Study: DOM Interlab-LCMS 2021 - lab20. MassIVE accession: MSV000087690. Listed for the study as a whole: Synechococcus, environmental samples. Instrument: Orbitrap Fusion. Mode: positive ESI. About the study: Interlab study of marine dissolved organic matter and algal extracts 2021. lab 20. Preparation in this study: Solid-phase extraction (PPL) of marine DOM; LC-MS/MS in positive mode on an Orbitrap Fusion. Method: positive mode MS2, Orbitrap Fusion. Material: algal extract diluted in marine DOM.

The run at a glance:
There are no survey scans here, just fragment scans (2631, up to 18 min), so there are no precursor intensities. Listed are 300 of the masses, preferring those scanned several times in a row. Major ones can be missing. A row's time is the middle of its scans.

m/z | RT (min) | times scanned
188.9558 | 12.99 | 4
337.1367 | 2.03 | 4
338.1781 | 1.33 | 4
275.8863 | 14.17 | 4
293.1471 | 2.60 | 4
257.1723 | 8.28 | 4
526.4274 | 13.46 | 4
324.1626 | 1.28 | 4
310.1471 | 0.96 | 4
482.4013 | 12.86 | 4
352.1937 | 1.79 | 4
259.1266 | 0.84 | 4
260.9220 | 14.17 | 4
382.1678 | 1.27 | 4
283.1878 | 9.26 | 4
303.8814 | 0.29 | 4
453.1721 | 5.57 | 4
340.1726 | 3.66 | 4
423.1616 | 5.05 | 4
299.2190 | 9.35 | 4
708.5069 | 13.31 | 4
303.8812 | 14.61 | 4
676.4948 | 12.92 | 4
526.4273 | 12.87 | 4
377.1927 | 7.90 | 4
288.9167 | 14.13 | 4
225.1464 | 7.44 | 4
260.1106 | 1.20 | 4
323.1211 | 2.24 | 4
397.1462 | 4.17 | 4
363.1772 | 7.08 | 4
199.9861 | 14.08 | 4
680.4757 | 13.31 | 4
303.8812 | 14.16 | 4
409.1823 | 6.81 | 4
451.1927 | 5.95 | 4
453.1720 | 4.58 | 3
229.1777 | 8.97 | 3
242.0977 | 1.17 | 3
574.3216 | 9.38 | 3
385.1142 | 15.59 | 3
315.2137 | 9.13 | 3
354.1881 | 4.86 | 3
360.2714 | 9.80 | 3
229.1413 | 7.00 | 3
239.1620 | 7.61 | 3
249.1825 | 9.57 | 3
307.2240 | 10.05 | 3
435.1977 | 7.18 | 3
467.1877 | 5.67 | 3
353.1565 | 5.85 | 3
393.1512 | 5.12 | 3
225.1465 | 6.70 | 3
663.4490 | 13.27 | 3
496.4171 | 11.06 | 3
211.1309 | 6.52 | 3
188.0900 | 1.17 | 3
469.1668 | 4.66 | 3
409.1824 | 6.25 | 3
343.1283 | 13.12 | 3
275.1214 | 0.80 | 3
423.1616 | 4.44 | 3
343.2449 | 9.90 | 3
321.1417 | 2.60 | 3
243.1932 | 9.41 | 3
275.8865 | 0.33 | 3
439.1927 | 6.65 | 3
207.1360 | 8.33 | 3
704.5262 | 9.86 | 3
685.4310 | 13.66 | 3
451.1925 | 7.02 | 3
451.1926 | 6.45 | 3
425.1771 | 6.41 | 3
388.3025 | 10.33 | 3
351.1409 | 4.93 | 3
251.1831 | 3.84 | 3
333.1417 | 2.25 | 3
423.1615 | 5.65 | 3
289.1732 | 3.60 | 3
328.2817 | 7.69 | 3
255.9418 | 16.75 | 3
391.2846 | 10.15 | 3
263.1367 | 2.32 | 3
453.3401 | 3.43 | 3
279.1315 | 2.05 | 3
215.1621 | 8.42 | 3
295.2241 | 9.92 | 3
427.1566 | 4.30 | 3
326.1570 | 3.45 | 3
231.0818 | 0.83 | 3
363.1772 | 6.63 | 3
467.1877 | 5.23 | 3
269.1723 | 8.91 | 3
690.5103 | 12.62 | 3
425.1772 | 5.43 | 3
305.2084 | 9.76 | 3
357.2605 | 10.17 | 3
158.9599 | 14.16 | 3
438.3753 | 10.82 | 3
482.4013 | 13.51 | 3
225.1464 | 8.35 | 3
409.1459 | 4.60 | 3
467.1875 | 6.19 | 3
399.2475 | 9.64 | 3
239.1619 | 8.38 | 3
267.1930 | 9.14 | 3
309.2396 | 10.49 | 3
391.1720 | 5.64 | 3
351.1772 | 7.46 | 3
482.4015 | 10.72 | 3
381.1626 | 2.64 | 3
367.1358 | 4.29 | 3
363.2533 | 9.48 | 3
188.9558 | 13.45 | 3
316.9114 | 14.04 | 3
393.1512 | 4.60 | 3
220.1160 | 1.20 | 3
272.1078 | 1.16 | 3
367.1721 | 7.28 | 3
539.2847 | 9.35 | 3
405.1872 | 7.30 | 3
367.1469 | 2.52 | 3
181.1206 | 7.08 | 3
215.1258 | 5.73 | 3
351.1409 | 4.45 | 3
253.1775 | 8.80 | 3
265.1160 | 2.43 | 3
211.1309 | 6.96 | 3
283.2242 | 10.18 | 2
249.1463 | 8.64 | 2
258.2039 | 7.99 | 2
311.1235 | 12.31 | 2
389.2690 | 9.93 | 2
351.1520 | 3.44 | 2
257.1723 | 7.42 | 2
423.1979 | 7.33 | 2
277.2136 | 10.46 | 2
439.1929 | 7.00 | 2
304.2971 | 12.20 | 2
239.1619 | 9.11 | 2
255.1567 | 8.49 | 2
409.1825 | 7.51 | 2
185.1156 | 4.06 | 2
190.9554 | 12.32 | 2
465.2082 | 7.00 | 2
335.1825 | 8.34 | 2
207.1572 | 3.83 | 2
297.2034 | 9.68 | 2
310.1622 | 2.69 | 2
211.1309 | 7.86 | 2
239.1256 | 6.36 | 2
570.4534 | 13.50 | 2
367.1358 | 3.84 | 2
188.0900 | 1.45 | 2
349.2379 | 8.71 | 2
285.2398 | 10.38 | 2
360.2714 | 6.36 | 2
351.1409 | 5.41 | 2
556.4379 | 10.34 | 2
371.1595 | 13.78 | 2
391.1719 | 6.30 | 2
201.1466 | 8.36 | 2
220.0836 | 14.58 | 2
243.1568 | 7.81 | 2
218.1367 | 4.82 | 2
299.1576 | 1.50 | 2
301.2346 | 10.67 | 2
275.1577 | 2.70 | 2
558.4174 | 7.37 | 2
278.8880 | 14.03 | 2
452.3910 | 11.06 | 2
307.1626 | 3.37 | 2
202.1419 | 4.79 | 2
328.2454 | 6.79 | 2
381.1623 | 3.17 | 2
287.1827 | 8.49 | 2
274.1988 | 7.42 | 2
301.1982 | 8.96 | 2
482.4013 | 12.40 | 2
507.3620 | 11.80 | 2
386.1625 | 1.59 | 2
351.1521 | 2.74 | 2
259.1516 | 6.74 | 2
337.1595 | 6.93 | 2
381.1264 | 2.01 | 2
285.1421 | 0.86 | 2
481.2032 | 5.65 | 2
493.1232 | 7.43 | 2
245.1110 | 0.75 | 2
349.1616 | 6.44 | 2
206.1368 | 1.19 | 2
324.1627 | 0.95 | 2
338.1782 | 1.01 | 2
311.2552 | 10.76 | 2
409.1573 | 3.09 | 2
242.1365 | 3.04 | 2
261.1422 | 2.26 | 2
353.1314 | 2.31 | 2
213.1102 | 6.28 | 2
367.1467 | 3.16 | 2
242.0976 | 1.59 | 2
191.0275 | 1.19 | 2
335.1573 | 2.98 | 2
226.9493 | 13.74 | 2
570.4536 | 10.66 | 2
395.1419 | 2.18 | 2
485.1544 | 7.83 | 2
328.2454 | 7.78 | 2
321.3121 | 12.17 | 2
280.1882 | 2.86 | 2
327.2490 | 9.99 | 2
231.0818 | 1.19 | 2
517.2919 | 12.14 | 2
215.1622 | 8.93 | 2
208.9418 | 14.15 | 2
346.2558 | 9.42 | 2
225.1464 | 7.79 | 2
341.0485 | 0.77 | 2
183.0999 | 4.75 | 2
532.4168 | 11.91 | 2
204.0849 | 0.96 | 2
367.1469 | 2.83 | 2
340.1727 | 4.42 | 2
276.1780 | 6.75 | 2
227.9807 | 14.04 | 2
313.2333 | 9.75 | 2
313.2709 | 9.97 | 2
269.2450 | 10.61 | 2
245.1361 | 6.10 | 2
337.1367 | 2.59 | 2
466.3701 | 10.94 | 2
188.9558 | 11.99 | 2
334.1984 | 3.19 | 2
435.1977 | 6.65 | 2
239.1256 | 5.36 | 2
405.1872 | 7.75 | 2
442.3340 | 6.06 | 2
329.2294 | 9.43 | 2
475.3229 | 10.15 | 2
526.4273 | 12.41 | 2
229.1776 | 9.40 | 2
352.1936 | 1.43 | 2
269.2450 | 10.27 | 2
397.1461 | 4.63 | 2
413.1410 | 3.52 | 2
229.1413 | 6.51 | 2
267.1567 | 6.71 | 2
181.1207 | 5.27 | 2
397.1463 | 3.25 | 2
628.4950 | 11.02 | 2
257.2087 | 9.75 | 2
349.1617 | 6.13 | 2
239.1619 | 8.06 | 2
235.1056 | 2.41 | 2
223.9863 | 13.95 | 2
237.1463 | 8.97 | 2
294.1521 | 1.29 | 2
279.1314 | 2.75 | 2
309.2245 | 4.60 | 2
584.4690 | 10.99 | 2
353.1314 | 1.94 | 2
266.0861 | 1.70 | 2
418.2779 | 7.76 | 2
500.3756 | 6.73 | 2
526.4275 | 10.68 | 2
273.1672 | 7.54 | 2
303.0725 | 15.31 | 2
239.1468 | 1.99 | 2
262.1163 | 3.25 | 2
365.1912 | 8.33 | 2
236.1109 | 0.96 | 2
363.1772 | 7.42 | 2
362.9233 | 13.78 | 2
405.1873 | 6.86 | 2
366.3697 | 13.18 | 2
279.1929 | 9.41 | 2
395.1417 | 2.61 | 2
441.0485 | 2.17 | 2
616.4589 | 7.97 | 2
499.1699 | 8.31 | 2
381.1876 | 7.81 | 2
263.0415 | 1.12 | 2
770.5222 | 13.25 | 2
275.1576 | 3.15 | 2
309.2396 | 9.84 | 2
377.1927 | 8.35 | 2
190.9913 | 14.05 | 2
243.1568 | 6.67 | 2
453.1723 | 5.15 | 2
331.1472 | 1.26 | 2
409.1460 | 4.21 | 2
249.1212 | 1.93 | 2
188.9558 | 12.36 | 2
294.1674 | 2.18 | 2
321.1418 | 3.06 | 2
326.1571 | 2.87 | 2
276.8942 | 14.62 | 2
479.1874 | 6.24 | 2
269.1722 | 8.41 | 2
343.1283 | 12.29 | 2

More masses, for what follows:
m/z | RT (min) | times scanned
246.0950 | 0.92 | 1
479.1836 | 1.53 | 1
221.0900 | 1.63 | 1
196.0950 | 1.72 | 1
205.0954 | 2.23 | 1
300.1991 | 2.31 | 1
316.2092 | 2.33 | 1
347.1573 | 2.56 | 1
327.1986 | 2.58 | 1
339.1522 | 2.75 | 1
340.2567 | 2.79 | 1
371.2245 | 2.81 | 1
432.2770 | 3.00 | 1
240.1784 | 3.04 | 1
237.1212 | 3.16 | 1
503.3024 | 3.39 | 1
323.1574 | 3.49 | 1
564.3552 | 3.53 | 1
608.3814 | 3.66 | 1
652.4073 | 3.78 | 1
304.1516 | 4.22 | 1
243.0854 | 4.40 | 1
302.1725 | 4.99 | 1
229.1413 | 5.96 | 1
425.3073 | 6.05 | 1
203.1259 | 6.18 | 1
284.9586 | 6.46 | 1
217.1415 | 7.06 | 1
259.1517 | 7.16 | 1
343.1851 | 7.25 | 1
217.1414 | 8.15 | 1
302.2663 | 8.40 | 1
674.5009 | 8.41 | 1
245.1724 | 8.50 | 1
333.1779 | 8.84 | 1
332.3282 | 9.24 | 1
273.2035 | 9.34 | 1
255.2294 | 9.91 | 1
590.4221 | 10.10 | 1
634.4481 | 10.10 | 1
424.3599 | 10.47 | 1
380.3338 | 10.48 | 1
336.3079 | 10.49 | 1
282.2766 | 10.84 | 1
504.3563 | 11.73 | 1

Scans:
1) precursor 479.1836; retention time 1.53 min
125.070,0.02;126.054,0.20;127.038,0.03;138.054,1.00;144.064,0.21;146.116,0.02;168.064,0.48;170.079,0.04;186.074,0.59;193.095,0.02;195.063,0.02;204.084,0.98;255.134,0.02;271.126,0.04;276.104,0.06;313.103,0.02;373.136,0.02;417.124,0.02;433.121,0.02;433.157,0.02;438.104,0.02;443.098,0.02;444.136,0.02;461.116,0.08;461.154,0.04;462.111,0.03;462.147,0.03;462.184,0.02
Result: Likely (NAG)(NAM)-None, CC(=O)NC1C(OC2C(CO)OC(O)C(NC(C)=O)C2OC(C)C(=O)O)OC(CO)C(O)C1O or a close isomer (C19H32N2O13, [M+H-H2O]+). (p = 0.80). Class: Organooxygen compounds.
Structure candidates, most likely first: (NAG)(NAM)-None, CC(=O)NC1C(OC2C(CO)OC(O)C(NC(C)=O)C2OC(C)C(=O)O)OC(CO)C(O)C1O as [M+H-H2O]+ (0.39) | (NAG)(anNAM)-None, CC(=O)NC1C(OC2C3COC(O3)C(NC(C)=O)C2OC(C)C(=O)O)OC(CO)C(O)C1O as [M+H]+ (0.07) | beta-MurNAc-(1->4)-GlcpNAc, CC(=O)NC1C(O)OC(CO)C(OC2OC(CO)C(O)C(OC(C)C(=O)O)C2NC(C)=O)C1O as [M+H-H2O]+ (0.07) | CC(=O)NC1C(OC(=O)C(C)OC2C(O)C(CO)OC(O)C2NC(C)=O)OC(CO)C(O)C1O as [M+H-H2O]+ (0.03) | not listed (0.44)
Peak formulas, by exact mass: 126.054: C6H8NO2+ | 138.054: C7H8NO2+ | 144.064: C6H10NO3+ | 168.064: C8H10NO3+ | 170.079: C8H12NO3+ | 186.074: C8H12NO4+ | 204.084: C8H14NO5+ | 276.104: C11H18NO7+

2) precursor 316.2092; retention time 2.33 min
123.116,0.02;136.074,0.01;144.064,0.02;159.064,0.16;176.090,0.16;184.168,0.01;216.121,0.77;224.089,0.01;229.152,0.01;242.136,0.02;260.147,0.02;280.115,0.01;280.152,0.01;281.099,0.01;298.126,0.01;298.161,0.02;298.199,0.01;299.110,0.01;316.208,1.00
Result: Tentatively COC(=O)CCC(=O)OCCN1C(C)(C)CC(O)CC1(C)C (C16H29NO5, [M+H]+). (p = 0.64).
Structure candidates for C16H29NO5 [M+H]+, most likely first: COC(=O)CCC(=O)OCCN1C(C)(C)CC(O)CC1(C)C (0.64) | C=C(CC(=O)OC)OOCCN1C(C)(C)CC(O)CC1(C)C (0.06) | COC(=O)CCC(=O)OCCN1C(C)(C)CCC(O)C1(C)C (0.03) | not listed (0.27)
Peak formulas, by exact mass: 159.064: C7H11O4+ | 176.090: C7H14NO4+ | 216.121: C10H18NO4+ | 316.208: C16H30NO5+ (precursor)

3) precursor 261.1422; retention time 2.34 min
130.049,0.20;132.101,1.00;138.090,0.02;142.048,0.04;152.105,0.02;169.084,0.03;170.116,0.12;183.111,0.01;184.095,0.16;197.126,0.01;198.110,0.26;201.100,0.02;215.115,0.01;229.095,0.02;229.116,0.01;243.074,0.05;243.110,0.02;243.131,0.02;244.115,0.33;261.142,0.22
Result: [M+H]+ of C11H20N2O5; a weak lead is gamma-Glutamylleucine, CC(C)CC(NC(=O)CCC(N)C(=O)O)C(=O)O or something close to it. (p = 0.65). Class: Carboxylic acids and derivatives.
Peak formulas, by exact mass: 130.049: C5H8NO3+ | 132.101: C6H14NO2+ | 170.116: C9H16NO2+ | 184.095: C9H14NO3+ | 198.110: C10H16NO3+ | 244.115: C11H18NO5+ | 261.142: C11H21N2O5+ (precursor)

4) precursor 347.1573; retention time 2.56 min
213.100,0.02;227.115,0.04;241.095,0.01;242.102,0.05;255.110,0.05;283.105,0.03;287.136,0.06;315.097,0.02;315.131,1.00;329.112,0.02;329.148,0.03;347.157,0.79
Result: [M+H]+ of C18H22N2O5; a weak lead is COc1cc(-c2nc3c(n2O)C(=O)CC(C)(C)C3)cc(OC)c1OC or something close to it. (p = 0.52).
Peak formulas, by exact mass: 255.110: C15H15N2O2+ | 287.136: C16H19N2O3+ | 315.131: C17H19N2O4+ | 347.157: C18H23N2O5+ (precursor)

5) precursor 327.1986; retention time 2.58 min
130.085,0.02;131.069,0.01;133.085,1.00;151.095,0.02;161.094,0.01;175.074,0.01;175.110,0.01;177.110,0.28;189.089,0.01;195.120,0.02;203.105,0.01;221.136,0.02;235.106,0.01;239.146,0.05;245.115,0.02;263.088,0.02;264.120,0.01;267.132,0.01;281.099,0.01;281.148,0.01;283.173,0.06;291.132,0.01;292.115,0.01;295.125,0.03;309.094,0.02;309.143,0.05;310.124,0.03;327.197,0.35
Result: [M+H]+ of C14H30O8, probably heptaethylene glycol, OCCOCCOCCOCCOCCOCCOCCO. (p = 0.88).
Structure candidates for C14H30O8 [M+H]+, most likely first: heptaethylene glycol, OCCOCCOCCOCCOCCOCCOCCO (0.88) | not listed (0.12)
Peak formulas, by exact mass: 133.085: C6H13O3+ | 177.110: C8H17O4+ | 239.146: C10H23O6+ | 283.173: C12H27O7+ | 327.197: C14H31O8+ (precursor)

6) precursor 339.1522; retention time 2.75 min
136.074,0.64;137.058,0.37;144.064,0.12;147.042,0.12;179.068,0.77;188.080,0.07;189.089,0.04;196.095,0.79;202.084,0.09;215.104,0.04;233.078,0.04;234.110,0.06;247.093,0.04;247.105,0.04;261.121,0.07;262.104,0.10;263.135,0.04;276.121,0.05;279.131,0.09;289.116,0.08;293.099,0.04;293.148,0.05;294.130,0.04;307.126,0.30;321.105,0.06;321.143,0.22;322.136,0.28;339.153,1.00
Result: [M+H]+ of C16H22N2O6; a weak lead is COC(=O)C(N)CCC(=O)NC(Cc1ccc(O)cc1)C(=O)OC or something close to it. (p = 0.52).
Structure candidates for C16H22N2O6 [M+H]+, most likely first: COC(=O)C(N)CCC(=O)NC(Cc1ccc(O)cc1)C(=O)OC (0.27) | not listed (0.73)
Peak formulas, by exact mass: 136.074: C8H10NO+ | 137.058: C8H9O2+ | 144.064: C6H10NO3+ | 147.042: C9H7O2+ | 179.068: C10H11O3+ | 189.089: C12H13O2+ | 196.095: C10H14NO3+ | 202.084: C12H12NO2+ | 215.104: C14H15O2+ | 233.078: C13H13O4+ | 234.110: C13H16NO3+ | 247.093: C14H15O4+ | 247.105: C13H15N2O3+ | 261.121: C14H17N2O3+ | 262.104: C14H16NO4+ | 279.131: C14H19N2O4+ | 293.099: C15H17O6+ | 294.130: C15H20NO5+ | 307.126: C15H19N2O5+ | 339.153: C16H23N2O6+ (precursor)

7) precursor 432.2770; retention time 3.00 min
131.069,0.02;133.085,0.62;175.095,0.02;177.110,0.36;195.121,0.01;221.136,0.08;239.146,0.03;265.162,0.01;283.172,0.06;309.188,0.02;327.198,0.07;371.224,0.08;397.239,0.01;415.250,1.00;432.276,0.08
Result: Nonaethylene glycol, OCCOCCOCCOCCOCCOCCOCCOCCOCCO; C18H38O10, [M+NH4]+. No standard was run. (p = 0.90). Class: Organooxygen compounds.
Structure candidates for C18H38O10 [M+NH4]+, most likely first: Nonaethylene glycol, OCCOCCOCCOCCOCCOCCOCCOCCOCCO (0.90) | not listed (0.10)
Peak formulas, by exact mass: 133.085: C6H13O3+ | 177.110: C8H17O4+ | 221.136: C10H21O5+ | 283.172: C12H27O7+ | 327.198: C14H31O8+ | 371.224: C16H35O9+ | 415.250: C18H39O10+ | 432.276: C18H42NO10+ (precursor)

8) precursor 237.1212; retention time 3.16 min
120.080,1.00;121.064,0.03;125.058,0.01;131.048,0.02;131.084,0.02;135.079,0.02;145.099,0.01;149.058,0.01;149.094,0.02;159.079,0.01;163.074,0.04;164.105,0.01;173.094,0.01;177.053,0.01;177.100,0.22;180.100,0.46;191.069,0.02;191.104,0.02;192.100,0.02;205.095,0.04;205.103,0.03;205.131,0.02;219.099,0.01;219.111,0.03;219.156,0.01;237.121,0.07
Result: Likely methyl (2S)-2-[(2-aminoacetyl)amino]-3-phenylpropanoate, COC(=O)C(Cc1ccccc1)NC(=O)CN or a close isomer (C12H16N2O3, [M+H]+). (p = 0.74). Class: Carboxylic acids and derivatives.
Peak formulas, by exact mass: 120.080: C8H10N+ | 163.074: C10H11O2+ | 177.100: C10H13N2O+ | 180.100: C10H14NO2+ | 205.095: C11H13N2O2+ | 237.121: C12H17N2O3+ (precursor)

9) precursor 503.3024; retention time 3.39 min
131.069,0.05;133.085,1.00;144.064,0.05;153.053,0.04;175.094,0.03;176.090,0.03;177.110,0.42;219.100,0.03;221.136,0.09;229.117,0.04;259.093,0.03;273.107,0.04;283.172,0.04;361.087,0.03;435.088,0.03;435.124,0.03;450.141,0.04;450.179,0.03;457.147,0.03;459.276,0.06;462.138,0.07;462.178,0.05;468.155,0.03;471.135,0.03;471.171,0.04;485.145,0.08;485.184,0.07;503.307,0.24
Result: [M+H]+ of C22H46O12, probably undecaethylene glycol, OCCOCCOCCOCCOCCOCCOCCOCCOCCOCCOCCO. (p = 0.80). Class: Organooxygen compounds.
Structure candidates for C22H46O12 [M+H]+, most likely first: undecaethylene glycol, OCCOCCOCCOCCOCCOCCOCCOCCOCCOCCOCCO (0.80) | not listed (0.20)
Peak formulas, by exact mass: 131.069: C6H11O3+ | 133.085: C6H13O3+ | 177.110: C8H17O4+ | 221.136: C10H21O5+ | 283.172: C12H27O7+ | 459.276: C20H43O11+ | 503.307: C22H47O12+ (precursor)

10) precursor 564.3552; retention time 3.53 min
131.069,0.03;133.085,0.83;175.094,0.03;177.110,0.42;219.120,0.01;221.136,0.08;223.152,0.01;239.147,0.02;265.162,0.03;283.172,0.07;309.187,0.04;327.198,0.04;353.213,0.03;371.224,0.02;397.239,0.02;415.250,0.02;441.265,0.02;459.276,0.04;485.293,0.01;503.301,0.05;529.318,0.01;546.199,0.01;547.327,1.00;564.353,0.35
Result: [M+NH4]+ of C24H50O13, probably dodecaethylene glycol, OCCOCCOCCOCCOCCOCCOCCOCCOCCOCCOCCOCCO. (p = 0.80). Class: Organooxygen compounds.
Structure candidates for C24H50O13 [M+NH4]+, most likely first: dodecaethylene glycol, OCCOCCOCCOCCOCCOCCOCCOCCOCCOCCOCCOCCO (0.80) | not listed (0.20)
Peak formulas, by exact mass: 133.085: C6H13O3+ | 177.110: C8H17O4+ | 221.136: C10H21O5+ | 283.172: C12H27O7+ | 309.187: C14H29O7+ | 327.198: C14H31O8+ | 459.276: C20H43O11+ | 503.301: C22H47O12+ | 547.327: C24H51O13+ | 564.353: C24H54NO13+ (precursor)

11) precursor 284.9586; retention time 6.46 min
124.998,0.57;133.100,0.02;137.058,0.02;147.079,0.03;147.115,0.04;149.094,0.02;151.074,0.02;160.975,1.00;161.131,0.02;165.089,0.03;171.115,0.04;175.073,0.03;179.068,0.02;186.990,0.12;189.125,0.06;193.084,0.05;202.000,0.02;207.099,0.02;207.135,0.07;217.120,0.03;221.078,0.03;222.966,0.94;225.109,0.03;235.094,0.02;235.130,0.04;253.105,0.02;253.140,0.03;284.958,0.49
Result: [M+H]+ of C6H12Cl3O4P, probably Tris(2-chloroethyl) phosphate, O=P(OCCCl)(OCCCl)OCCCl. (p = 0.81).
Structure candidates for C6H12Cl3O4P [M+H]+, most likely first: Tris(2-chloroethyl) phosphate, O=P(OCCCl)(OCCCl)OCCCl (0.81) | not listed (0.19)

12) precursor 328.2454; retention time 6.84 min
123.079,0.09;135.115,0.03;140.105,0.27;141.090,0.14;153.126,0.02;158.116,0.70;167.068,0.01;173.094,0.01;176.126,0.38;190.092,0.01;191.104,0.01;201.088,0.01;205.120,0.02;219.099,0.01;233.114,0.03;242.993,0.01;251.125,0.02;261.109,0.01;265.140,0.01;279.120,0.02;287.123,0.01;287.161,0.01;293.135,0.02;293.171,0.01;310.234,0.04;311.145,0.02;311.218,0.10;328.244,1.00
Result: [M+H]+ of C18H33NO4; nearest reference CC(C)CC1NC(=O)CCCCCCCC(C)OC(=O)CC1O, or a close isomer.
Peak formulas, by exact mass: 123.079: C8H11O+ | 135.115: C10H15+ | 140.105: C8H14NO+ | 158.116: C8H16NO2+ | 176.126: C8H18NO3+ | 310.234: C18H32NO3+ | 328.244: C18H34NO4+ (precursor)

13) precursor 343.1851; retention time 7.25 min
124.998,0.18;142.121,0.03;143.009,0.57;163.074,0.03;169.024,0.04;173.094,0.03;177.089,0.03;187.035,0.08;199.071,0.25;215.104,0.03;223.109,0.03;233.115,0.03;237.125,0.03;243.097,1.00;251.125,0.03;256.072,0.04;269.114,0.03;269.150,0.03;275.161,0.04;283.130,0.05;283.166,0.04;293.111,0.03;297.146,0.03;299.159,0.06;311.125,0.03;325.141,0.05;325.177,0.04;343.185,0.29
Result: [M+H]+ of C14H31O7P; a weak lead is bis(2-butoxyethyl) 2-hydroxyethyl phosphate, CCCCOCCOP(=O)(OCCO)OCCOCCCC or something close to it. (p = 0.51). Class: Organic phosphoric acids and derivatives.
Structure candidates for C14H31O7P [M+H]+, most likely first: bis(2-butoxyethyl) 2-hydroxyethyl phosphate, CCCCOCCOP(=O)(OCCO)OCCOCCCC (0.16) | not listed (0.84)
Peak formulas, by exact mass: 124.998: C2H6O4P+ | 143.009: C2H8O5P+ | 169.024: C4H10O5P+ | 187.035: C4H12O6P+ | 199.071: C6H16O5P+ | 243.097: C8H20O6P+ | 299.159: C12H28O6P+ | 343.185: C14H32O7P+ (precursor)

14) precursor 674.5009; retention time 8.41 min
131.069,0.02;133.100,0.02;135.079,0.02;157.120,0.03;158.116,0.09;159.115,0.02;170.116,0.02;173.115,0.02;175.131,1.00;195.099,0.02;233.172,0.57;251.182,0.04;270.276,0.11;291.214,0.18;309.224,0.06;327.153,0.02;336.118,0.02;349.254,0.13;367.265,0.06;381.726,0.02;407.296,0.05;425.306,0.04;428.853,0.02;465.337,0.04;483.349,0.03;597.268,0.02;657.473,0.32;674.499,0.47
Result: [M+NH4]+ of C33H68O12; a weak lead is PPG (11), CC(O)COC(C)COC(C)COC(C)COC(C)COC(C)COC(C)COC(C)COC(C)COC(C)COC(C)CO or something close to it. (p = 0.60).
Structure candidates for C33H68O12 [M+NH4]+, most likely first: PPG (11), CC(O)COC(C)COC(C)COC(C)COC(C)COC(C)COC(C)COC(C)COC(C)COC(C)COC(C)CO (0.28) | not listed (0.72)
Peak formulas, by exact mass: 158.116: C8H16NO2+ | 175.131: C9H19O3+ | 233.172: C12H25O4+ | 270.276: C17H36NO+ | 291.214: C15H31O5+ | 309.224: C15H33O6+ | 349.254: C18H37O6+ | 367.265: C18H39O7+ | 657.473: C33H69O12+ | 674.499: C33H72NO12+ (precursor)

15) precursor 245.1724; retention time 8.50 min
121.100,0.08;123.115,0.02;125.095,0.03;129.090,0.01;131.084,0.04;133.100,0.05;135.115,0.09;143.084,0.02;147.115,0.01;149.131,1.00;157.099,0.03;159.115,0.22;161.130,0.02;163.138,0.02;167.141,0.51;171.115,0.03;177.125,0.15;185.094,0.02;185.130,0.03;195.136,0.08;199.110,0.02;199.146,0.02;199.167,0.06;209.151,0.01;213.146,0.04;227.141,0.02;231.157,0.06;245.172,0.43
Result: [M+H]+ of C13H24O4; a weak lead is 12-methoxy-12-oxododecanoic acid, COC(=O)CCCCCCCCCCC(=O)O or something close to it. (p = 0.51).
Structure candidates for C13H24O4 [M+H]+, most likely first: 12-methoxy-12-oxododecanoic acid, COC(=O)CCCCCCCCCCC(=O)O (0.29) | Brassylic acid, O=C(O)CCCCCCCCCCCC(=O)O (0.07) | not listed (0.64)
Peak formulas, by exact mass: 121.100: C9H13+ | 133.100: C10H13+ | 135.115: C10H15+ | 149.131: C11H17+ | 159.115: C12H15+ | 167.141: C11H19O+ | 177.125: C12H17O+ | 195.136: C12H19O2+ | 199.167: C12H23O2+ | 231.157: C12H23O4+ | 245.172: C13H25O4+ (precursor)

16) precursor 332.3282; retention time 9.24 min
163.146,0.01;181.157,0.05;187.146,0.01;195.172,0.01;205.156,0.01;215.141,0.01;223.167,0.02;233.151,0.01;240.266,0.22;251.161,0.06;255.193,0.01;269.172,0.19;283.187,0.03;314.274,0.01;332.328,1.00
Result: Likely Benzyl-dimethyl-tetradecylammonium, CCCCCCCCCCCCCC[N+](C)(C)Cc1ccccc1 or a close isomer (C23H42N, [M]+).

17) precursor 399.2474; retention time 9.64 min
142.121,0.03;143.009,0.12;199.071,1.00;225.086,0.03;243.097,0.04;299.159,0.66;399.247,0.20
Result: [M+H]+, C18H39O7P, CCCCOCCOP(=O)(OCCOCCCC)OCCOCCCC, Tri(butoxyethyl)phosphate [level 2] Alternative with the same formula: CCCCOC(C)OP(=O)(OC(C)OCCCC)OC(C)OCCCC.
Peak formulas, by exact mass: 143.009: C2H8O5P+ | 199.071: C6H16O5P+ | 225.086: C8H18O5P+ | 243.097: C8H20O6P+ | 299.159: C12H28O6P+ | 399.247: C18H40O7P+ (precursor)

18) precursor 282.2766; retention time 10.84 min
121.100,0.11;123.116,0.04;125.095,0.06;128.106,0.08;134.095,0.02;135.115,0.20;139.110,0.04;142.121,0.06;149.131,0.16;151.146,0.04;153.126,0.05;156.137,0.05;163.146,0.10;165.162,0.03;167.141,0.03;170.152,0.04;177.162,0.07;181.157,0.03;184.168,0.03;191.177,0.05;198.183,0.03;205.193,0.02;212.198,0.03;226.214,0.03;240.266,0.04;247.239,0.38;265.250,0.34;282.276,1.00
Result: A weak lead: FA 18:1 amide, C18H35NO, [M+H]+. (p = 0.55).
Peak formulas, by exact mass: 121.100: C9H13+ | 123.116: C9H15+ | 125.095: C8H13O+ | 128.106: C7H14NO+ | 135.115: C10H15+ | 139.110: C9H15O+ | 142.121: C8H16NO+ | 149.131: C11H17+ | 151.146: C11H19+ | 153.126: C10H17O+ | 156.137: C9H18NO+ | 165.162: C12H21+ | 167.141: C11H19O+ | 170.152: C10H20NO+ | 181.157: C12H21O+ | 184.168: C11H22NO+ | 198.183: C12H24NO+ | 205.193: C15H25+ | 212.198: C13H26NO+ | 226.214: C14H28NO+ | 240.266: C16H34N+ | 247.239: C18H31+ | 265.250: C18H33O+ | 282.276: C18H36NO+ (precursor)

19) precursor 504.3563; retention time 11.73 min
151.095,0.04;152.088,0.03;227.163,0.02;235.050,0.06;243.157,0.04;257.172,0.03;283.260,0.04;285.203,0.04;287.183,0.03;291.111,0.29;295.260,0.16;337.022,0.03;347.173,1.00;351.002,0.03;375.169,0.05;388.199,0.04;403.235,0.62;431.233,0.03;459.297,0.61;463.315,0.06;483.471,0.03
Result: Tentatively bis(2,4-ditert-butylphenyl) ethyl phosphite, CCOP(Oc1ccc(C(C)(C)C)cc1C(C)(C)C)Oc1ccc(C(C)(C)C)cc1C(C)(C)C (C30H47O3P, [M+NH4]+). (p = 0.61).
Structure candidates for C30H47O3P [M+NH4]+, most likely first: bis(2,4-ditert-butylphenyl) ethyl phosphite, CCOP(Oc1ccc(C(C)(C)C)cc1C(C)(C)C)Oc1ccc(C(C)(C)C)cc1C(C)(C)C (0.61) | not listed (0.39)
Peak formulas, by exact mass: 235.050: C12H12O3P+ | 291.111: C16H20O3P+ | 347.173: C20H28O3P+ | 403.235: C24H36O3P+ | 459.297: C28H44O3P+

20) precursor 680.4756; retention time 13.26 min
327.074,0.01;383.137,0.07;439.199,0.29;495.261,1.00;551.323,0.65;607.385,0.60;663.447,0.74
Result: [M+NH4]+ of C42H63O4P, probably Tris(2,4-di-tert-butylphenyl)phosphate, CC(C)(C)c1ccc(OP(=O)(Oc2ccc(C(C)(C)C)cc2C(C)(C)C)Oc2ccc(C(C)(C)C)cc2C(C)(C)C)c(C(C)(C)C)c1. (p = 0.72). Class: Organic phosphoric acids and derivatives.
Structure candidates for C42H63O4P [M+NH4]+, most likely first: Tris(2,4-di-tert-butylphenyl)phosphate, CC(C)(C)c1ccc(OP(=O)(Oc2ccc(C(C)(C)C)cc2C(C)(C)C)Oc2ccc(C(C)(C)C)cc2C(C)(C)C)c(C(C)(C)C)c1 (0.72) | tris(3,5-ditert-butylphenyl) phosphate, CC(C)(C)c1cc(OP(=O)(Oc2cc(C(C)(C)C)cc(C(C)(C)C)c2)Oc2cc(C(C)(C)C)cc(C(C)(C)C)c2)cc(C(C)(C)C)c1 (0.04) | not listed (0.24)
Peak formulas, by exact mass: 383.137: C22H24O4P+ | 439.199: C26H32O4P+ | 495.261: C30H40O4P+ | 551.323: C34H48O4P+ | 607.385: C38H56O4P+ | 663.447: C42H64O4P+

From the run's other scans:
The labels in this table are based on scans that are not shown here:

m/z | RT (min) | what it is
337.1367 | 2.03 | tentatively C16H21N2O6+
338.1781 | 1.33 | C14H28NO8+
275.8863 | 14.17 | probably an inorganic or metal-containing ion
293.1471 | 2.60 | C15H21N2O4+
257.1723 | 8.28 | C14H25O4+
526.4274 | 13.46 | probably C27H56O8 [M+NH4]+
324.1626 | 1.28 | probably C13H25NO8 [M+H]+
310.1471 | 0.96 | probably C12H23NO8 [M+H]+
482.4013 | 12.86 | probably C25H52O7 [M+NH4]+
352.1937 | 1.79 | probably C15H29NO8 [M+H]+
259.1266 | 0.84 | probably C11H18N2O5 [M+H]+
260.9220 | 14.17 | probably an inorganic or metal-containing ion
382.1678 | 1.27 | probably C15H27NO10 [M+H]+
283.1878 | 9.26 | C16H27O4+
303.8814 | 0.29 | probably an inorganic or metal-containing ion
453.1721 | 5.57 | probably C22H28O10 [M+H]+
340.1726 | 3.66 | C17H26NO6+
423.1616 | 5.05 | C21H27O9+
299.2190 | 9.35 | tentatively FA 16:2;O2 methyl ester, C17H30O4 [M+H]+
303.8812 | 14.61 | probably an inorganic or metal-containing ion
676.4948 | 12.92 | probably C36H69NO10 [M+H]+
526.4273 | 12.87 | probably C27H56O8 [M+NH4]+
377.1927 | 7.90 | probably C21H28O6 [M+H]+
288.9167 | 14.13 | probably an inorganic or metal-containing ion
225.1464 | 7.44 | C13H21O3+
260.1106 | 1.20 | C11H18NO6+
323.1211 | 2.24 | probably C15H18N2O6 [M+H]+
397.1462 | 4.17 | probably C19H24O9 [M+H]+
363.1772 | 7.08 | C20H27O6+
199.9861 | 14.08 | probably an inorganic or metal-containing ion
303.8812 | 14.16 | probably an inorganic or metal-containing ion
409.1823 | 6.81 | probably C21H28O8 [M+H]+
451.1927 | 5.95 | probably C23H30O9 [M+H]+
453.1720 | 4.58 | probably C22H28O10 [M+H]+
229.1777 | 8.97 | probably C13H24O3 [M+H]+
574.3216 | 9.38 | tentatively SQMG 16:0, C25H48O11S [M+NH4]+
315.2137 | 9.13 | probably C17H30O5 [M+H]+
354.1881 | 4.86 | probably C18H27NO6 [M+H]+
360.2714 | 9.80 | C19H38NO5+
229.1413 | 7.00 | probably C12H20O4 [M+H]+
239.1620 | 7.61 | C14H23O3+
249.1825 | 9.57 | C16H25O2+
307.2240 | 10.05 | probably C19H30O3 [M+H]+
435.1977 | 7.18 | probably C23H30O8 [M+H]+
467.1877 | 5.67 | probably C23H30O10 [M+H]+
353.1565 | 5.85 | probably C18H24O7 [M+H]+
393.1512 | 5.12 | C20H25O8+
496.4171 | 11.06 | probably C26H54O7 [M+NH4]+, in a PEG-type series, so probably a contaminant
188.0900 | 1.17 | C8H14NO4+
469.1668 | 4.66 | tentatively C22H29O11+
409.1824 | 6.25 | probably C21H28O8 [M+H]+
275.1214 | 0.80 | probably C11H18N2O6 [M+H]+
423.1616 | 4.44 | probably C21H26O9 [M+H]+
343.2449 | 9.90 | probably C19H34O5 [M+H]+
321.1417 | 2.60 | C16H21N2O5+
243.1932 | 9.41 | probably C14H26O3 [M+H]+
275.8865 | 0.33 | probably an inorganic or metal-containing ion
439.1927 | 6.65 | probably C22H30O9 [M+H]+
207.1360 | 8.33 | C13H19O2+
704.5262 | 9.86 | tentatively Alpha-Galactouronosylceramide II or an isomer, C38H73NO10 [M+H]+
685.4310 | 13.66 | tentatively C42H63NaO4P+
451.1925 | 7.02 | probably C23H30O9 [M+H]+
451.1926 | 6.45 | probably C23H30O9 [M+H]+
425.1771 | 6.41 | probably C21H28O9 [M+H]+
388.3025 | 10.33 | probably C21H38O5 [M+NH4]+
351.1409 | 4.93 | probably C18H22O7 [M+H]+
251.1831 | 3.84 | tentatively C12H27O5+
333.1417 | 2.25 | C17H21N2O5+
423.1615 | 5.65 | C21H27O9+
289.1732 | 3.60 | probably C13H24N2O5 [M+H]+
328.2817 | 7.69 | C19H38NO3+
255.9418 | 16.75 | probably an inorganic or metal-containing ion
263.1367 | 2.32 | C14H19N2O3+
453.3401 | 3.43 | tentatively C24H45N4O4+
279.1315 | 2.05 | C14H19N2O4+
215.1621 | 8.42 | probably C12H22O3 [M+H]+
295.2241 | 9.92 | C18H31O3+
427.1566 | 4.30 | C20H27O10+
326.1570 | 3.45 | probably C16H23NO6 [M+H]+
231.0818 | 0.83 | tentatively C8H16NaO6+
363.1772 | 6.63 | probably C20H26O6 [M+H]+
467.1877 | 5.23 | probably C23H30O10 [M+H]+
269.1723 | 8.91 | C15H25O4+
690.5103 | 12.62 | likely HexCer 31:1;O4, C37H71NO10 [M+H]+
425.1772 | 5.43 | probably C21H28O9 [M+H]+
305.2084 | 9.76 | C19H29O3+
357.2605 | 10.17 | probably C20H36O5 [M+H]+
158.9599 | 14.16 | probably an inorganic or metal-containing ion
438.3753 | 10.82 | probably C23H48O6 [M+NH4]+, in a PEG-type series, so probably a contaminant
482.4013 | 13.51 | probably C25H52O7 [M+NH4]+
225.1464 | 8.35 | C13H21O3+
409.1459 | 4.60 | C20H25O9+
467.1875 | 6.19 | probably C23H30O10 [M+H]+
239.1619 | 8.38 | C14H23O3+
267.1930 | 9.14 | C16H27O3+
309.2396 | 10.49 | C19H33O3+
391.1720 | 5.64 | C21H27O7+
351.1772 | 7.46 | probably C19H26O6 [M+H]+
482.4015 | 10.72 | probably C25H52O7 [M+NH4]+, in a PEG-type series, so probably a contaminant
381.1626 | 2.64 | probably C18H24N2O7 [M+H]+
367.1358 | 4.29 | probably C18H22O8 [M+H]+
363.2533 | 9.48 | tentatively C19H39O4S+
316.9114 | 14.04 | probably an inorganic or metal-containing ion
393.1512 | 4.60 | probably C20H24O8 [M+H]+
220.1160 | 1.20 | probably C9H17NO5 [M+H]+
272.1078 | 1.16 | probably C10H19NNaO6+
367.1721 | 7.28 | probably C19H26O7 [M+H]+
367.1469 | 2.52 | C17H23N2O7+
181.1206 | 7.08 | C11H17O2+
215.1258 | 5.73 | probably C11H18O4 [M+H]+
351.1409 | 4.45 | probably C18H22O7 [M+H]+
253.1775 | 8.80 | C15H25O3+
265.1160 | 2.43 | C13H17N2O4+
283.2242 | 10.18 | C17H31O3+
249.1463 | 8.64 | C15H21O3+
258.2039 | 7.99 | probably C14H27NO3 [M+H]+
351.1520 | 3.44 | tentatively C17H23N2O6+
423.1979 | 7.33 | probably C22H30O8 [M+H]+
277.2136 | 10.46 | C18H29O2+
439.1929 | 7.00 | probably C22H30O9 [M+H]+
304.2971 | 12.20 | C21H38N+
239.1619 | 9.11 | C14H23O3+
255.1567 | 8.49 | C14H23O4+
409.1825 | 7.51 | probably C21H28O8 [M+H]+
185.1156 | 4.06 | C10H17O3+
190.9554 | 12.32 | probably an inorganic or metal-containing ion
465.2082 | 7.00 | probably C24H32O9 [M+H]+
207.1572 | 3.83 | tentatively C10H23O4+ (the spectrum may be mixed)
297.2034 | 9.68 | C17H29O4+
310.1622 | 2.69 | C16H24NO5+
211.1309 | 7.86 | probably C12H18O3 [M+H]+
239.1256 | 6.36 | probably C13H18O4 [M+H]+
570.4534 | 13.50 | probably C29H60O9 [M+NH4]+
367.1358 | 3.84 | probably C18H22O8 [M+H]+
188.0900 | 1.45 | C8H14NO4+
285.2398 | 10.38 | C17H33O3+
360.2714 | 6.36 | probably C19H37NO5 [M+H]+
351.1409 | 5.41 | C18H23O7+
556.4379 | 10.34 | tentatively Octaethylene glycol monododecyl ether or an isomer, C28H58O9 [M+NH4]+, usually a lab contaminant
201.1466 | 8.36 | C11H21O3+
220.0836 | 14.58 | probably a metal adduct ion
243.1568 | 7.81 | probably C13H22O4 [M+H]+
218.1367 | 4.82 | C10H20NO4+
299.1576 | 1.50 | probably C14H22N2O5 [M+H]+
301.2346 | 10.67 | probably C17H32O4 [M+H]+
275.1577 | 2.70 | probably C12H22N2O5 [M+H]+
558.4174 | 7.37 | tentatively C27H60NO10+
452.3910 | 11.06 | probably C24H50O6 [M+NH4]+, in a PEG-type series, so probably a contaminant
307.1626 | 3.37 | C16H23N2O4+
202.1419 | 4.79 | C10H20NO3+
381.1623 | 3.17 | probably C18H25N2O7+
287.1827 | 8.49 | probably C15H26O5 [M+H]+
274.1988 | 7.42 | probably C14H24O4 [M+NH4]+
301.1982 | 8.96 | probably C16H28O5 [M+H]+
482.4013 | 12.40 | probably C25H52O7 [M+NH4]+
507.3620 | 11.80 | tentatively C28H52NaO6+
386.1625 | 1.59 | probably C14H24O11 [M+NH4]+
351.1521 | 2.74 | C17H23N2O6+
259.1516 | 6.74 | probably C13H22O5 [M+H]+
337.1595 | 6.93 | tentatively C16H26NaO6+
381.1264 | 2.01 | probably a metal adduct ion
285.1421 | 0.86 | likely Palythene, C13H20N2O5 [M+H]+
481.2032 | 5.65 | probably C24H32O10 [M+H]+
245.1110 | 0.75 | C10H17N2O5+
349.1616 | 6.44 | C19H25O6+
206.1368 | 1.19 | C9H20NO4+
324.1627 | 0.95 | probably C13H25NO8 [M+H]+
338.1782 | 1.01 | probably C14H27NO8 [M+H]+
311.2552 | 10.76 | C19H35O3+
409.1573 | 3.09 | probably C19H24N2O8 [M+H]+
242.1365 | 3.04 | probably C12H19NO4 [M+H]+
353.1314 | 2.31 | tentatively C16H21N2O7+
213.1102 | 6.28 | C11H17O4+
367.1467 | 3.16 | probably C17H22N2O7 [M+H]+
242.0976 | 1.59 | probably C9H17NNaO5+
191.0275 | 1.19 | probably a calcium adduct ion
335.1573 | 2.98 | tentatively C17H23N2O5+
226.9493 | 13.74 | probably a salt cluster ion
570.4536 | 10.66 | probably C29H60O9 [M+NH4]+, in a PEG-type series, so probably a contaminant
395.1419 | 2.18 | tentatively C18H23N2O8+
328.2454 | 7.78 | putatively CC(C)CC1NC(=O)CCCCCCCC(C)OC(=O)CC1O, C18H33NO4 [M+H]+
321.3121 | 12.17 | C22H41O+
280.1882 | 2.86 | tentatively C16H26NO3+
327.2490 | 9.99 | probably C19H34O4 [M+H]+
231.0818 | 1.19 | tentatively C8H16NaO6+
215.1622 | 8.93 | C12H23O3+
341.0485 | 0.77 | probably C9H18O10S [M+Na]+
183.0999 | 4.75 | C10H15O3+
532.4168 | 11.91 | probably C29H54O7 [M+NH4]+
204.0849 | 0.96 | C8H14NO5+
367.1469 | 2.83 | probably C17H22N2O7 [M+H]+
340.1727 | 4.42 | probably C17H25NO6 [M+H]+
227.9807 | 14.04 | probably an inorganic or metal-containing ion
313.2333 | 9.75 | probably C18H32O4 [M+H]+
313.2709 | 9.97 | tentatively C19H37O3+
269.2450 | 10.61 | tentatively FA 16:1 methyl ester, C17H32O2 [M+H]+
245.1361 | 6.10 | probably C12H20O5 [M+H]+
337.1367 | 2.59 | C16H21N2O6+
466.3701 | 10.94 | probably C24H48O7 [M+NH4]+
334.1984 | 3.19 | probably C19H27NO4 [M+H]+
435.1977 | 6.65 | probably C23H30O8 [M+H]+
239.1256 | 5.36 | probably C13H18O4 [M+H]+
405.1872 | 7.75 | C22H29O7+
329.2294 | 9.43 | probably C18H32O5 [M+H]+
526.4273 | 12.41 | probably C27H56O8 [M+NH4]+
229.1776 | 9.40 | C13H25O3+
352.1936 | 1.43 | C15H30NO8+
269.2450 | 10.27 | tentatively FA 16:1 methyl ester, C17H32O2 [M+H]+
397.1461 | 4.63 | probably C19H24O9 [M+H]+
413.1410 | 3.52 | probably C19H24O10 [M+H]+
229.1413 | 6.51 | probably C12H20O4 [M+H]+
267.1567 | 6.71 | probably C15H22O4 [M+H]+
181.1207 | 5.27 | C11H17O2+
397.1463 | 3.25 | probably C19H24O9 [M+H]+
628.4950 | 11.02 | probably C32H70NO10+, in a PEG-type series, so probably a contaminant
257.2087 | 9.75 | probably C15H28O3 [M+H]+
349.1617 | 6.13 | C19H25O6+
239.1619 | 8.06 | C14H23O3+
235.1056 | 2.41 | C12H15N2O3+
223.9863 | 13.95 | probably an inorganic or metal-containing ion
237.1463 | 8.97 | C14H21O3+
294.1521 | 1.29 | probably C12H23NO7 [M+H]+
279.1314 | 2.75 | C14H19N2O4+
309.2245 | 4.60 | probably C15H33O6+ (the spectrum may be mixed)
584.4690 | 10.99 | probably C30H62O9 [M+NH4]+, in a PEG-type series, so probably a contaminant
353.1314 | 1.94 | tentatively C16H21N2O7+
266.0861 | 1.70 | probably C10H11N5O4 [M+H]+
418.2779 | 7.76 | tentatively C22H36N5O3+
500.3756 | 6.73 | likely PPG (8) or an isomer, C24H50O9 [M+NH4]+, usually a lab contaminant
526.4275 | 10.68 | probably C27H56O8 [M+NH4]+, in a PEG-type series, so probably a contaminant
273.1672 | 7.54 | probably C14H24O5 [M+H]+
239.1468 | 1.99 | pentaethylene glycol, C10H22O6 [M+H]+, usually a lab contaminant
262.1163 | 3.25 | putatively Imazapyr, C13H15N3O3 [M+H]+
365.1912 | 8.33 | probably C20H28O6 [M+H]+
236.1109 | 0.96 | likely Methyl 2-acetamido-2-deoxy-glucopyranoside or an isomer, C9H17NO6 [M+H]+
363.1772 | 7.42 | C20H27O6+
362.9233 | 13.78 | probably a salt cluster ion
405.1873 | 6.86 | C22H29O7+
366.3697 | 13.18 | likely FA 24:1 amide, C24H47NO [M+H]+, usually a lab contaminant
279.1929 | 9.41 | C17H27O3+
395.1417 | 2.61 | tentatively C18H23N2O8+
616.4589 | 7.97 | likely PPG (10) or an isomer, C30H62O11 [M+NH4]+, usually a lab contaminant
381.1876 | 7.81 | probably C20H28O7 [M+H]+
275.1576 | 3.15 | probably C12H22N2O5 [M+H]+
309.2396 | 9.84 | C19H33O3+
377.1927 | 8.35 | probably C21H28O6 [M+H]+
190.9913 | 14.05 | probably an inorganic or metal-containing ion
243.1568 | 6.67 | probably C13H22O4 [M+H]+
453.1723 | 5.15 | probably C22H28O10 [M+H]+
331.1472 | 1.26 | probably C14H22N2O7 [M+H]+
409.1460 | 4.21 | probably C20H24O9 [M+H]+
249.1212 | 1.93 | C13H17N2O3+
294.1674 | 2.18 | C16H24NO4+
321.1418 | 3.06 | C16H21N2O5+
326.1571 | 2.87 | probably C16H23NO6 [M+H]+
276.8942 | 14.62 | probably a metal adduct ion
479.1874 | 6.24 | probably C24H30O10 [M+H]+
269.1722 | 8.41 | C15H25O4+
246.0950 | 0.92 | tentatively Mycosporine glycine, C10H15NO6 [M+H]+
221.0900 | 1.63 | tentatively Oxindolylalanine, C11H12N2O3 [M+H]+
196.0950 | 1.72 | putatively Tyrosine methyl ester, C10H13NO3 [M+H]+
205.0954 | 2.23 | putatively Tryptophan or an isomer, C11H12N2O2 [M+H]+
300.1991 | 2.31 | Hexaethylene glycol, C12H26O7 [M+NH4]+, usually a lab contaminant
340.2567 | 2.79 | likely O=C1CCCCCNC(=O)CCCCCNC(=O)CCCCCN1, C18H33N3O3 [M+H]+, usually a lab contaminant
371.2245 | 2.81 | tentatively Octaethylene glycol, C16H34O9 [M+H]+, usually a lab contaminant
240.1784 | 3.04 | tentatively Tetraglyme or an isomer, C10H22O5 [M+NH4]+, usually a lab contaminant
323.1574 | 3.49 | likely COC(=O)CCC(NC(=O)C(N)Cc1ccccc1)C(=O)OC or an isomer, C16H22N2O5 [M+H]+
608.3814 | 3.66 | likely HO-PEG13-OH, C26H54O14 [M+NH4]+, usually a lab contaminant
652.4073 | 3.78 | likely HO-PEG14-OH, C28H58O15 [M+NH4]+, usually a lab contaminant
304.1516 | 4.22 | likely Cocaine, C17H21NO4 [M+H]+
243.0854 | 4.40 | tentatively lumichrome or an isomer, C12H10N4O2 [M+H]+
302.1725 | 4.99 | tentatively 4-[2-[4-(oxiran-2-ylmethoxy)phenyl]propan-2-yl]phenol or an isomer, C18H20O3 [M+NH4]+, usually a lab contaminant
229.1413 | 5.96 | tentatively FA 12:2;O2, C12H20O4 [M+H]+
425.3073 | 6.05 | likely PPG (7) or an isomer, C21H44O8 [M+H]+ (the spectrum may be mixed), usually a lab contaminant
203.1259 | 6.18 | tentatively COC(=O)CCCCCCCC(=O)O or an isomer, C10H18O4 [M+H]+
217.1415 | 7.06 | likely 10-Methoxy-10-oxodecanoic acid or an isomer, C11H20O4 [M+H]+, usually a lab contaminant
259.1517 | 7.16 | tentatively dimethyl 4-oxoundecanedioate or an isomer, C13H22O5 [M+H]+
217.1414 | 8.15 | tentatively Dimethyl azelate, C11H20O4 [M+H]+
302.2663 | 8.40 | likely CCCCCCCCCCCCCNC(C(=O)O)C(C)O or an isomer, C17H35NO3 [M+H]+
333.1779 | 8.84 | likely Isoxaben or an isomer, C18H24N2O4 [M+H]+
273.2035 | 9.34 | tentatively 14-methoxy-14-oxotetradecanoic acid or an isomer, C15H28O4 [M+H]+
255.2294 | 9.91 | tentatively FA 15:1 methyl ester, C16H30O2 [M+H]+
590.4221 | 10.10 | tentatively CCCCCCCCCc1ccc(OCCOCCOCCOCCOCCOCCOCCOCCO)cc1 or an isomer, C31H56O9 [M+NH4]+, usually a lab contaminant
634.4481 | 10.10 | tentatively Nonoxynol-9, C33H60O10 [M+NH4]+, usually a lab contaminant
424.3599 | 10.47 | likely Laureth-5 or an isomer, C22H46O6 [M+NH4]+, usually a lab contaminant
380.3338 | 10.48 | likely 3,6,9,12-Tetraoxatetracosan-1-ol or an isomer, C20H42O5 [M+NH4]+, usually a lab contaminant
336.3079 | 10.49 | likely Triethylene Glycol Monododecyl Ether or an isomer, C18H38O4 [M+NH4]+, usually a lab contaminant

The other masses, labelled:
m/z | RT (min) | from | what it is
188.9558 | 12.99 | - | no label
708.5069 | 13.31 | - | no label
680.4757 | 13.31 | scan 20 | likely Tris(2,4-di-tert-butylphenyl)phosphate, C42H63O4P [M+NH4]+, usually a lab contaminant
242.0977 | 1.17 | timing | probably [M+Na]+ of the molecule that gives 220.1160 (C9H17NO5)
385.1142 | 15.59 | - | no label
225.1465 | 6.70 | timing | probably [M+H-H2O]+ of the molecule that gives 243.1568 (C13H22O4)
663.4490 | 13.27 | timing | probably [M+H]+ of the molecule that gives 680.4757 (likely Tris(2,4-di-tert-butylphenyl)phosphate), usually a lab contaminant
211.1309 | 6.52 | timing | probably [M+H-H2O]+ of the molecule that gives 229.1413 (C12H20O4)
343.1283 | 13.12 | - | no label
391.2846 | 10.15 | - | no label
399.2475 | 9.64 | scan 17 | putatively Tri(butoxyethyl)phosphate or an isomer, C18H39O7P [M+H]+, usually a lab contaminant
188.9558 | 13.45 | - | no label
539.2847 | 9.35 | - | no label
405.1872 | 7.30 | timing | probably [M+H-H2O]+ of the molecule that gives 423.1979 (C22H30O8)
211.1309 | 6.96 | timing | probably [M+H-H2O]+ of the molecule that gives 229.1413 (C12H20O4)
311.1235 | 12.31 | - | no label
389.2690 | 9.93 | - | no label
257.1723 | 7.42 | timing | probably [M+H]+ of the molecule that gives 274.1988 (C14H24O4)
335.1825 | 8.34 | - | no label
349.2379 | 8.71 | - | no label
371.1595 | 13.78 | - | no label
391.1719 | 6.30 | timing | probably [M+H-H2O]+ of the molecule that gives 409.1824 (C21H28O8)
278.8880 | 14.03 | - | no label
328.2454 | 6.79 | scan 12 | tentatively CC(C)CC1NC(=O)CCCCCCCC(C)OC(=O)CC1O or an isomer, C18H33NO4 [M+H]+
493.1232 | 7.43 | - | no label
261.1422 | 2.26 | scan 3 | tentatively gamma-Glutamylleucine or an isomer, C11H20N2O5 [M+H]+
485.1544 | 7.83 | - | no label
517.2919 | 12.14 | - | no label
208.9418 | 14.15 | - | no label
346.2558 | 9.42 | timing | probably [M+NH4]+ of the molecule that gives 329.2294 (C18H32O5)
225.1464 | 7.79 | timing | probably [M+H-H2O]+ of the molecule that gives 243.1568 (C13H22O4)
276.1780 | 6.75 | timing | probably [M+NH4]+ of the molecule that gives 259.1516 (C13H22O5)
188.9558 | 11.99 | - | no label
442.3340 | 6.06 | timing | probably [M+NH4]+ of the molecule that gives 425.3073 (likely PPG (7) or an isomer), usually a lab contaminant
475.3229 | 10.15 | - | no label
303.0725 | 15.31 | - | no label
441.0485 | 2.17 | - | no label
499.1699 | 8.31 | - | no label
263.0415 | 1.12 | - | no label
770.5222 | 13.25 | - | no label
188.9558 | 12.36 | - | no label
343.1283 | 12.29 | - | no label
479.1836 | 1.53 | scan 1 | likely (NAG)(NAM)-None or an isomer, C19H32N2O13 [M+H-H2O]+
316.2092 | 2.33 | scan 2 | tentatively COC(=O)CCC(=O)OCCN1C(C)(C)CC(O)CC1(C)C, C16H29NO5 [M+H]+, usually a lab contaminant
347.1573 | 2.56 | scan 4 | tentatively COc1cc(-c2nc3c(n2O)C(=O)CC(C)(C)C3)cc(OC)c1OC or an isomer, C18H22N2O5 [M+H]+
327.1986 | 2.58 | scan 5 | likely heptaethylene glycol, C14H30O8 [M+H]+, usually a lab contaminant
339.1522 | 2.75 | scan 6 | tentatively COC(=O)C(N)CCC(=O)NC(Cc1ccc(O)cc1)C(=O)OC or an isomer, C16H22N2O6 [M+H]+
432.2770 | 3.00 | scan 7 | Nonaethylene glycol, C18H38O10 [M+NH4]+, usually a lab contaminant
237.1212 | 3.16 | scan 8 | likely methyl (2S)-2-[(2-aminoacetyl)amino]-3-phenylpropanoate or an isomer, C12H16N2O3 [M+H]+
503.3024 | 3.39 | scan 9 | likely undecaethylene glycol, C22H46O12 [M+H]+, usually a lab contaminant
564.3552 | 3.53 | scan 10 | likely dodecaethylene glycol, C24H50O13 [M+NH4]+, usually a lab contaminant
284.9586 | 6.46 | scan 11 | likely Tris(2-chloroethyl) phosphate, C6H12Cl3O4P [M+H]+, usually a lab contaminant
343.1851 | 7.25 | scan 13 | tentatively bis(2-butoxyethyl) 2-hydroxyethyl phosphate or an isomer, C14H31O7P [M+H]+, usually a lab contaminant
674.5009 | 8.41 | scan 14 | tentatively PPG (11) or an isomer, C33H68O12 [M+NH4]+, usually a lab contaminant
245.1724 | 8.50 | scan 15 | tentatively 12-methoxy-12-oxododecanoic acid or an isomer, C13H24O4 [M+H]+
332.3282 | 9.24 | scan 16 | likely Benzyl-dimethyl-tetradecylammonium or an isomer, C23H42N [M]+, usually a lab contaminant
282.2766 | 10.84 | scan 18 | tentatively FA 18:1 amide, C18H35NO [M+H]+, usually a lab contaminant
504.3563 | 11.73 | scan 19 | tentatively bis(2,4-ditert-butylphenyl) ethyl phosphite, C30H47O3P [M+NH4]+, usually a lab contaminant

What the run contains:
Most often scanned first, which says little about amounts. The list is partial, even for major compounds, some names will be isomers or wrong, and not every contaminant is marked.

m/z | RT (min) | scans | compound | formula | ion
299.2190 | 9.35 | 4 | tentatively FA 16:2;O2 methyl ester | C17H30O4 | [M+H]+
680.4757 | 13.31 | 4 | likely Tris(2,4-di-tert-butylphenyl)phosphate, usually a lab contaminant | C42H63O4P | [M+NH4]+
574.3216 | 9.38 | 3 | tentatively SQMG 16:0 | C25H48O11S | [M+NH4]+
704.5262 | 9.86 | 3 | tentatively Alpha-Galactouronosylceramide II or an isomer | C38H73NO10 | [M+H]+
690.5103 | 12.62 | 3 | likely HexCer 31:1;O4 | C37H71NO10 | [M+H]+
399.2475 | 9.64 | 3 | putatively Tri(butoxyethyl)phosphate or an isomer, usually a lab contaminant | C18H39O7P | [M+H]+
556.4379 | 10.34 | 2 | tentatively Octaethylene glycol monododecyl ether or an isomer, usually a lab contaminant | C28H58O9 | [M+NH4]+
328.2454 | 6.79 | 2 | tentatively CC(C)CC1NC(=O)CCCCCCCC(C)OC(=O)CC1O or an isomer | C18H33NO4 | [M+H]+
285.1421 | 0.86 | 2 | likely Palythene | C13H20N2O5 | [M+H]+
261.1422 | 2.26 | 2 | tentatively gamma-Glutamylleucine or an isomer | C11H20N2O5 | [M+H]+
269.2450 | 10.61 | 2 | tentatively FA 16:1 methyl ester | C17H32O2 | [M+H]+
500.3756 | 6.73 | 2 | likely PPG (8) or an isomer, usually a lab contaminant | C24H50O9 | [M+NH4]+
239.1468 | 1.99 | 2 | pentaethylene glycol, usually a lab contaminant | C10H22O6 | [M+H]+
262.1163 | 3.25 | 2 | putatively Imazapyr | C13H15N3O3 | [M+H]+
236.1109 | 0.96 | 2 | likely Methyl 2-acetamido-2-deoxy-glucopyranoside or an isomer | C9H17NO6 | [M+H]+
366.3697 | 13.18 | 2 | likely FA 24:1 amide, usually a lab contaminant | C24H47NO | [M+H]+
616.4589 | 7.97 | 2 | likely PPG (10) or an isomer, usually a lab contaminant | C30H62O11 | [M+NH4]+
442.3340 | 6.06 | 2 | likely PPG (7) or an isomer (the spectrum may be mixed), usually a lab contaminant | C21H44O8 | probably [M+NH4]+
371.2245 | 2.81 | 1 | tentatively Octaethylene glycol, usually a lab contaminant | C16H34O9 | [M+H]+
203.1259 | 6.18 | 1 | tentatively COC(=O)CCCCCCCC(=O)O or an isomer | C10H18O4 | [M+H]+
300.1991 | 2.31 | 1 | Hexaethylene glycol, usually a lab contaminant | C12H26O7 | [M+NH4]+
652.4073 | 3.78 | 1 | likely HO-PEG14-OH, usually a lab contaminant | C28H58O15 | [M+NH4]+
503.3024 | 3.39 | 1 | likely undecaethylene glycol, usually a lab contaminant | C22H46O12 | [M+H]+
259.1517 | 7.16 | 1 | tentatively dimethyl 4-oxoundecanedioate or an isomer | C13H22O5 | [M+H]+
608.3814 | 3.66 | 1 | likely HO-PEG13-OH, usually a lab contaminant | C26H54O14 | [M+NH4]+
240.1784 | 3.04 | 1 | tentatively Tetraglyme or an isomer, usually a lab contaminant | C10H22O5 | [M+NH4]+
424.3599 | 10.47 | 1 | likely Laureth-5 or an isomer, usually a lab contaminant | C22H46O6 | [M+NH4]+
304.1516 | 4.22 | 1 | likely Cocaine | C17H21NO4 | [M+H]+
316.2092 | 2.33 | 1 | tentatively COC(=O)CCC(=O)OCCN1C(C)(C)CC(O)CC1(C)C, usually a lab contaminant | C16H29NO5 | [M+H]+
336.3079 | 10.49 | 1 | likely Triethylene Glycol Monododecyl Ether or an isomer, usually a lab contaminant | C18H38O4 | [M+NH4]+
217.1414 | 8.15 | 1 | tentatively Dimethyl azelate | C11H20O4 | [M+H]+
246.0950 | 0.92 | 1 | tentatively Mycosporine glycine | C10H15NO6 | [M+H]+
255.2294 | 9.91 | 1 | tentatively FA 15:1 methyl ester | C16H30O2 | [M+H]+
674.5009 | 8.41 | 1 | tentatively PPG (11) or an isomer, usually a lab contaminant | C33H68O12 | [M+NH4]+
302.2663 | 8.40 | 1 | likely CCCCCCCCCCCCCNC(C(=O)O)C(C)O or an isomer | C17H35NO3 | [M+H]+
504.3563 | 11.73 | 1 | tentatively bis(2,4-ditert-butylphenyl) ethyl phosphite, usually a lab contaminant | C30H47O3P | [M+NH4]+
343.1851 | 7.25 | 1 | tentatively bis(2-butoxyethyl) 2-hydroxyethyl phosphate or an isomer, usually a lab contaminant | C14H31O7P | [M+H]+
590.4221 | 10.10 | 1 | tentatively CCCCCCCCCc1ccc(OCCOCCOCCOCCOCCOCCOCCOCCO)cc1 or an isomer, usually a lab contaminant | C31H56O9 | [M+NH4]+
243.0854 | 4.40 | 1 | tentatively lumichrome or an isomer | C12H10N4O2 | [M+H]+
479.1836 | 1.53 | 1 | likely (NAG)(NAM)-None or an isomer | C19H32N2O13 | [M+H-H2O]+
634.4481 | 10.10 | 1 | tentatively Nonoxynol-9, usually a lab contaminant | C33H60O10 | [M+NH4]+
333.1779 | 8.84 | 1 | likely Isoxaben or an isomer | C18H24N2O4 | [M+H]+
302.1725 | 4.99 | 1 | tentatively 4-[2-[4-(oxiran-2-ylmethoxy)phenyl]propan-2-yl]phenol or an isomer, usually a lab contaminant | C18H20O3 | [M+NH4]+
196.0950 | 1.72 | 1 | putatively Tyrosine methyl ester | C10H13NO3 | [M+H]+
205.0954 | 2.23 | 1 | putatively Tryptophan or an isomer | C11H12N2O2 | [M+H]+
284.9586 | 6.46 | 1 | likely Tris(2-chloroethyl) phosphate, usually a lab contaminant | C6H12Cl3O4P | [M+H]+
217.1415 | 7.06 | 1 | likely 10-Methoxy-10-oxodecanoic acid or an isomer, usually a lab contaminant | C11H20O4 | [M+H]+
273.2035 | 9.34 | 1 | tentatively 14-methoxy-14-oxotetradecanoic acid or an isomer | C15H28O4 | [M+H]+
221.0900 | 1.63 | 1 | tentatively Oxindolylalanine | C11H12N2O3 | [M+H]+
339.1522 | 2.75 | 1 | tentatively COC(=O)C(N)CCC(=O)NC(Cc1ccc(O)cc1)C(=O)OC or an isomer | C16H22N2O6 | [M+H]+
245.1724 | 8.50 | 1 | tentatively 12-methoxy-12-oxododecanoic acid or an isomer | C13H24O4 | [M+H]+
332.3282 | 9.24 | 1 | likely Benzyl-dimethyl-tetradecylammonium or an isomer, usually a lab contaminant | C23H42N | [M]+
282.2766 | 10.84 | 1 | tentatively FA 18:1 amide, usually a lab contaminant | C18H35NO | [M+H]+
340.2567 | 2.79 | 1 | likely O=C1CCCCCNC(=O)CCCCCNC(=O)CCCCCN1, usually a lab contaminant | C18H33N3O3 | [M+H]+
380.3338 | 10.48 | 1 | likely 3,6,9,12-Tetraoxatetracosan-1-ol or an isomer, usually a lab contaminant | C20H42O5 | [M+NH4]+
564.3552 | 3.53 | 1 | likely dodecaethylene glycol, usually a lab contaminant | C24H50O13 | [M+NH4]+
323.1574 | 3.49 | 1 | likely COC(=O)CCC(NC(=O)C(N)Cc1ccccc1)C(=O)OC or an isomer | C16H22N2O5 | [M+H]+
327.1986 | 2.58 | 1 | likely heptaethylene glycol, usually a lab contaminant | C14H30O8 | [M+H]+
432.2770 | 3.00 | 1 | Nonaethylene glycol, usually a lab contaminant | C18H38O10 | [M+NH4]+
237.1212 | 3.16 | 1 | likely methyl (2S)-2-[(2-aminoacetyl)amino]-3-phenylpropanoate or an isomer | C12H16N2O3 | [M+H]+
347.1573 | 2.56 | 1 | tentatively COc1cc(-c2nc3c(n2O)C(=O)CC(C)(C)C3)cc(OC)c1OC or an isomer | C18H22N2O5 | [M+H]+
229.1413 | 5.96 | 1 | tentatively FA 12:2;O2 | C12H20O4 | [M+H]+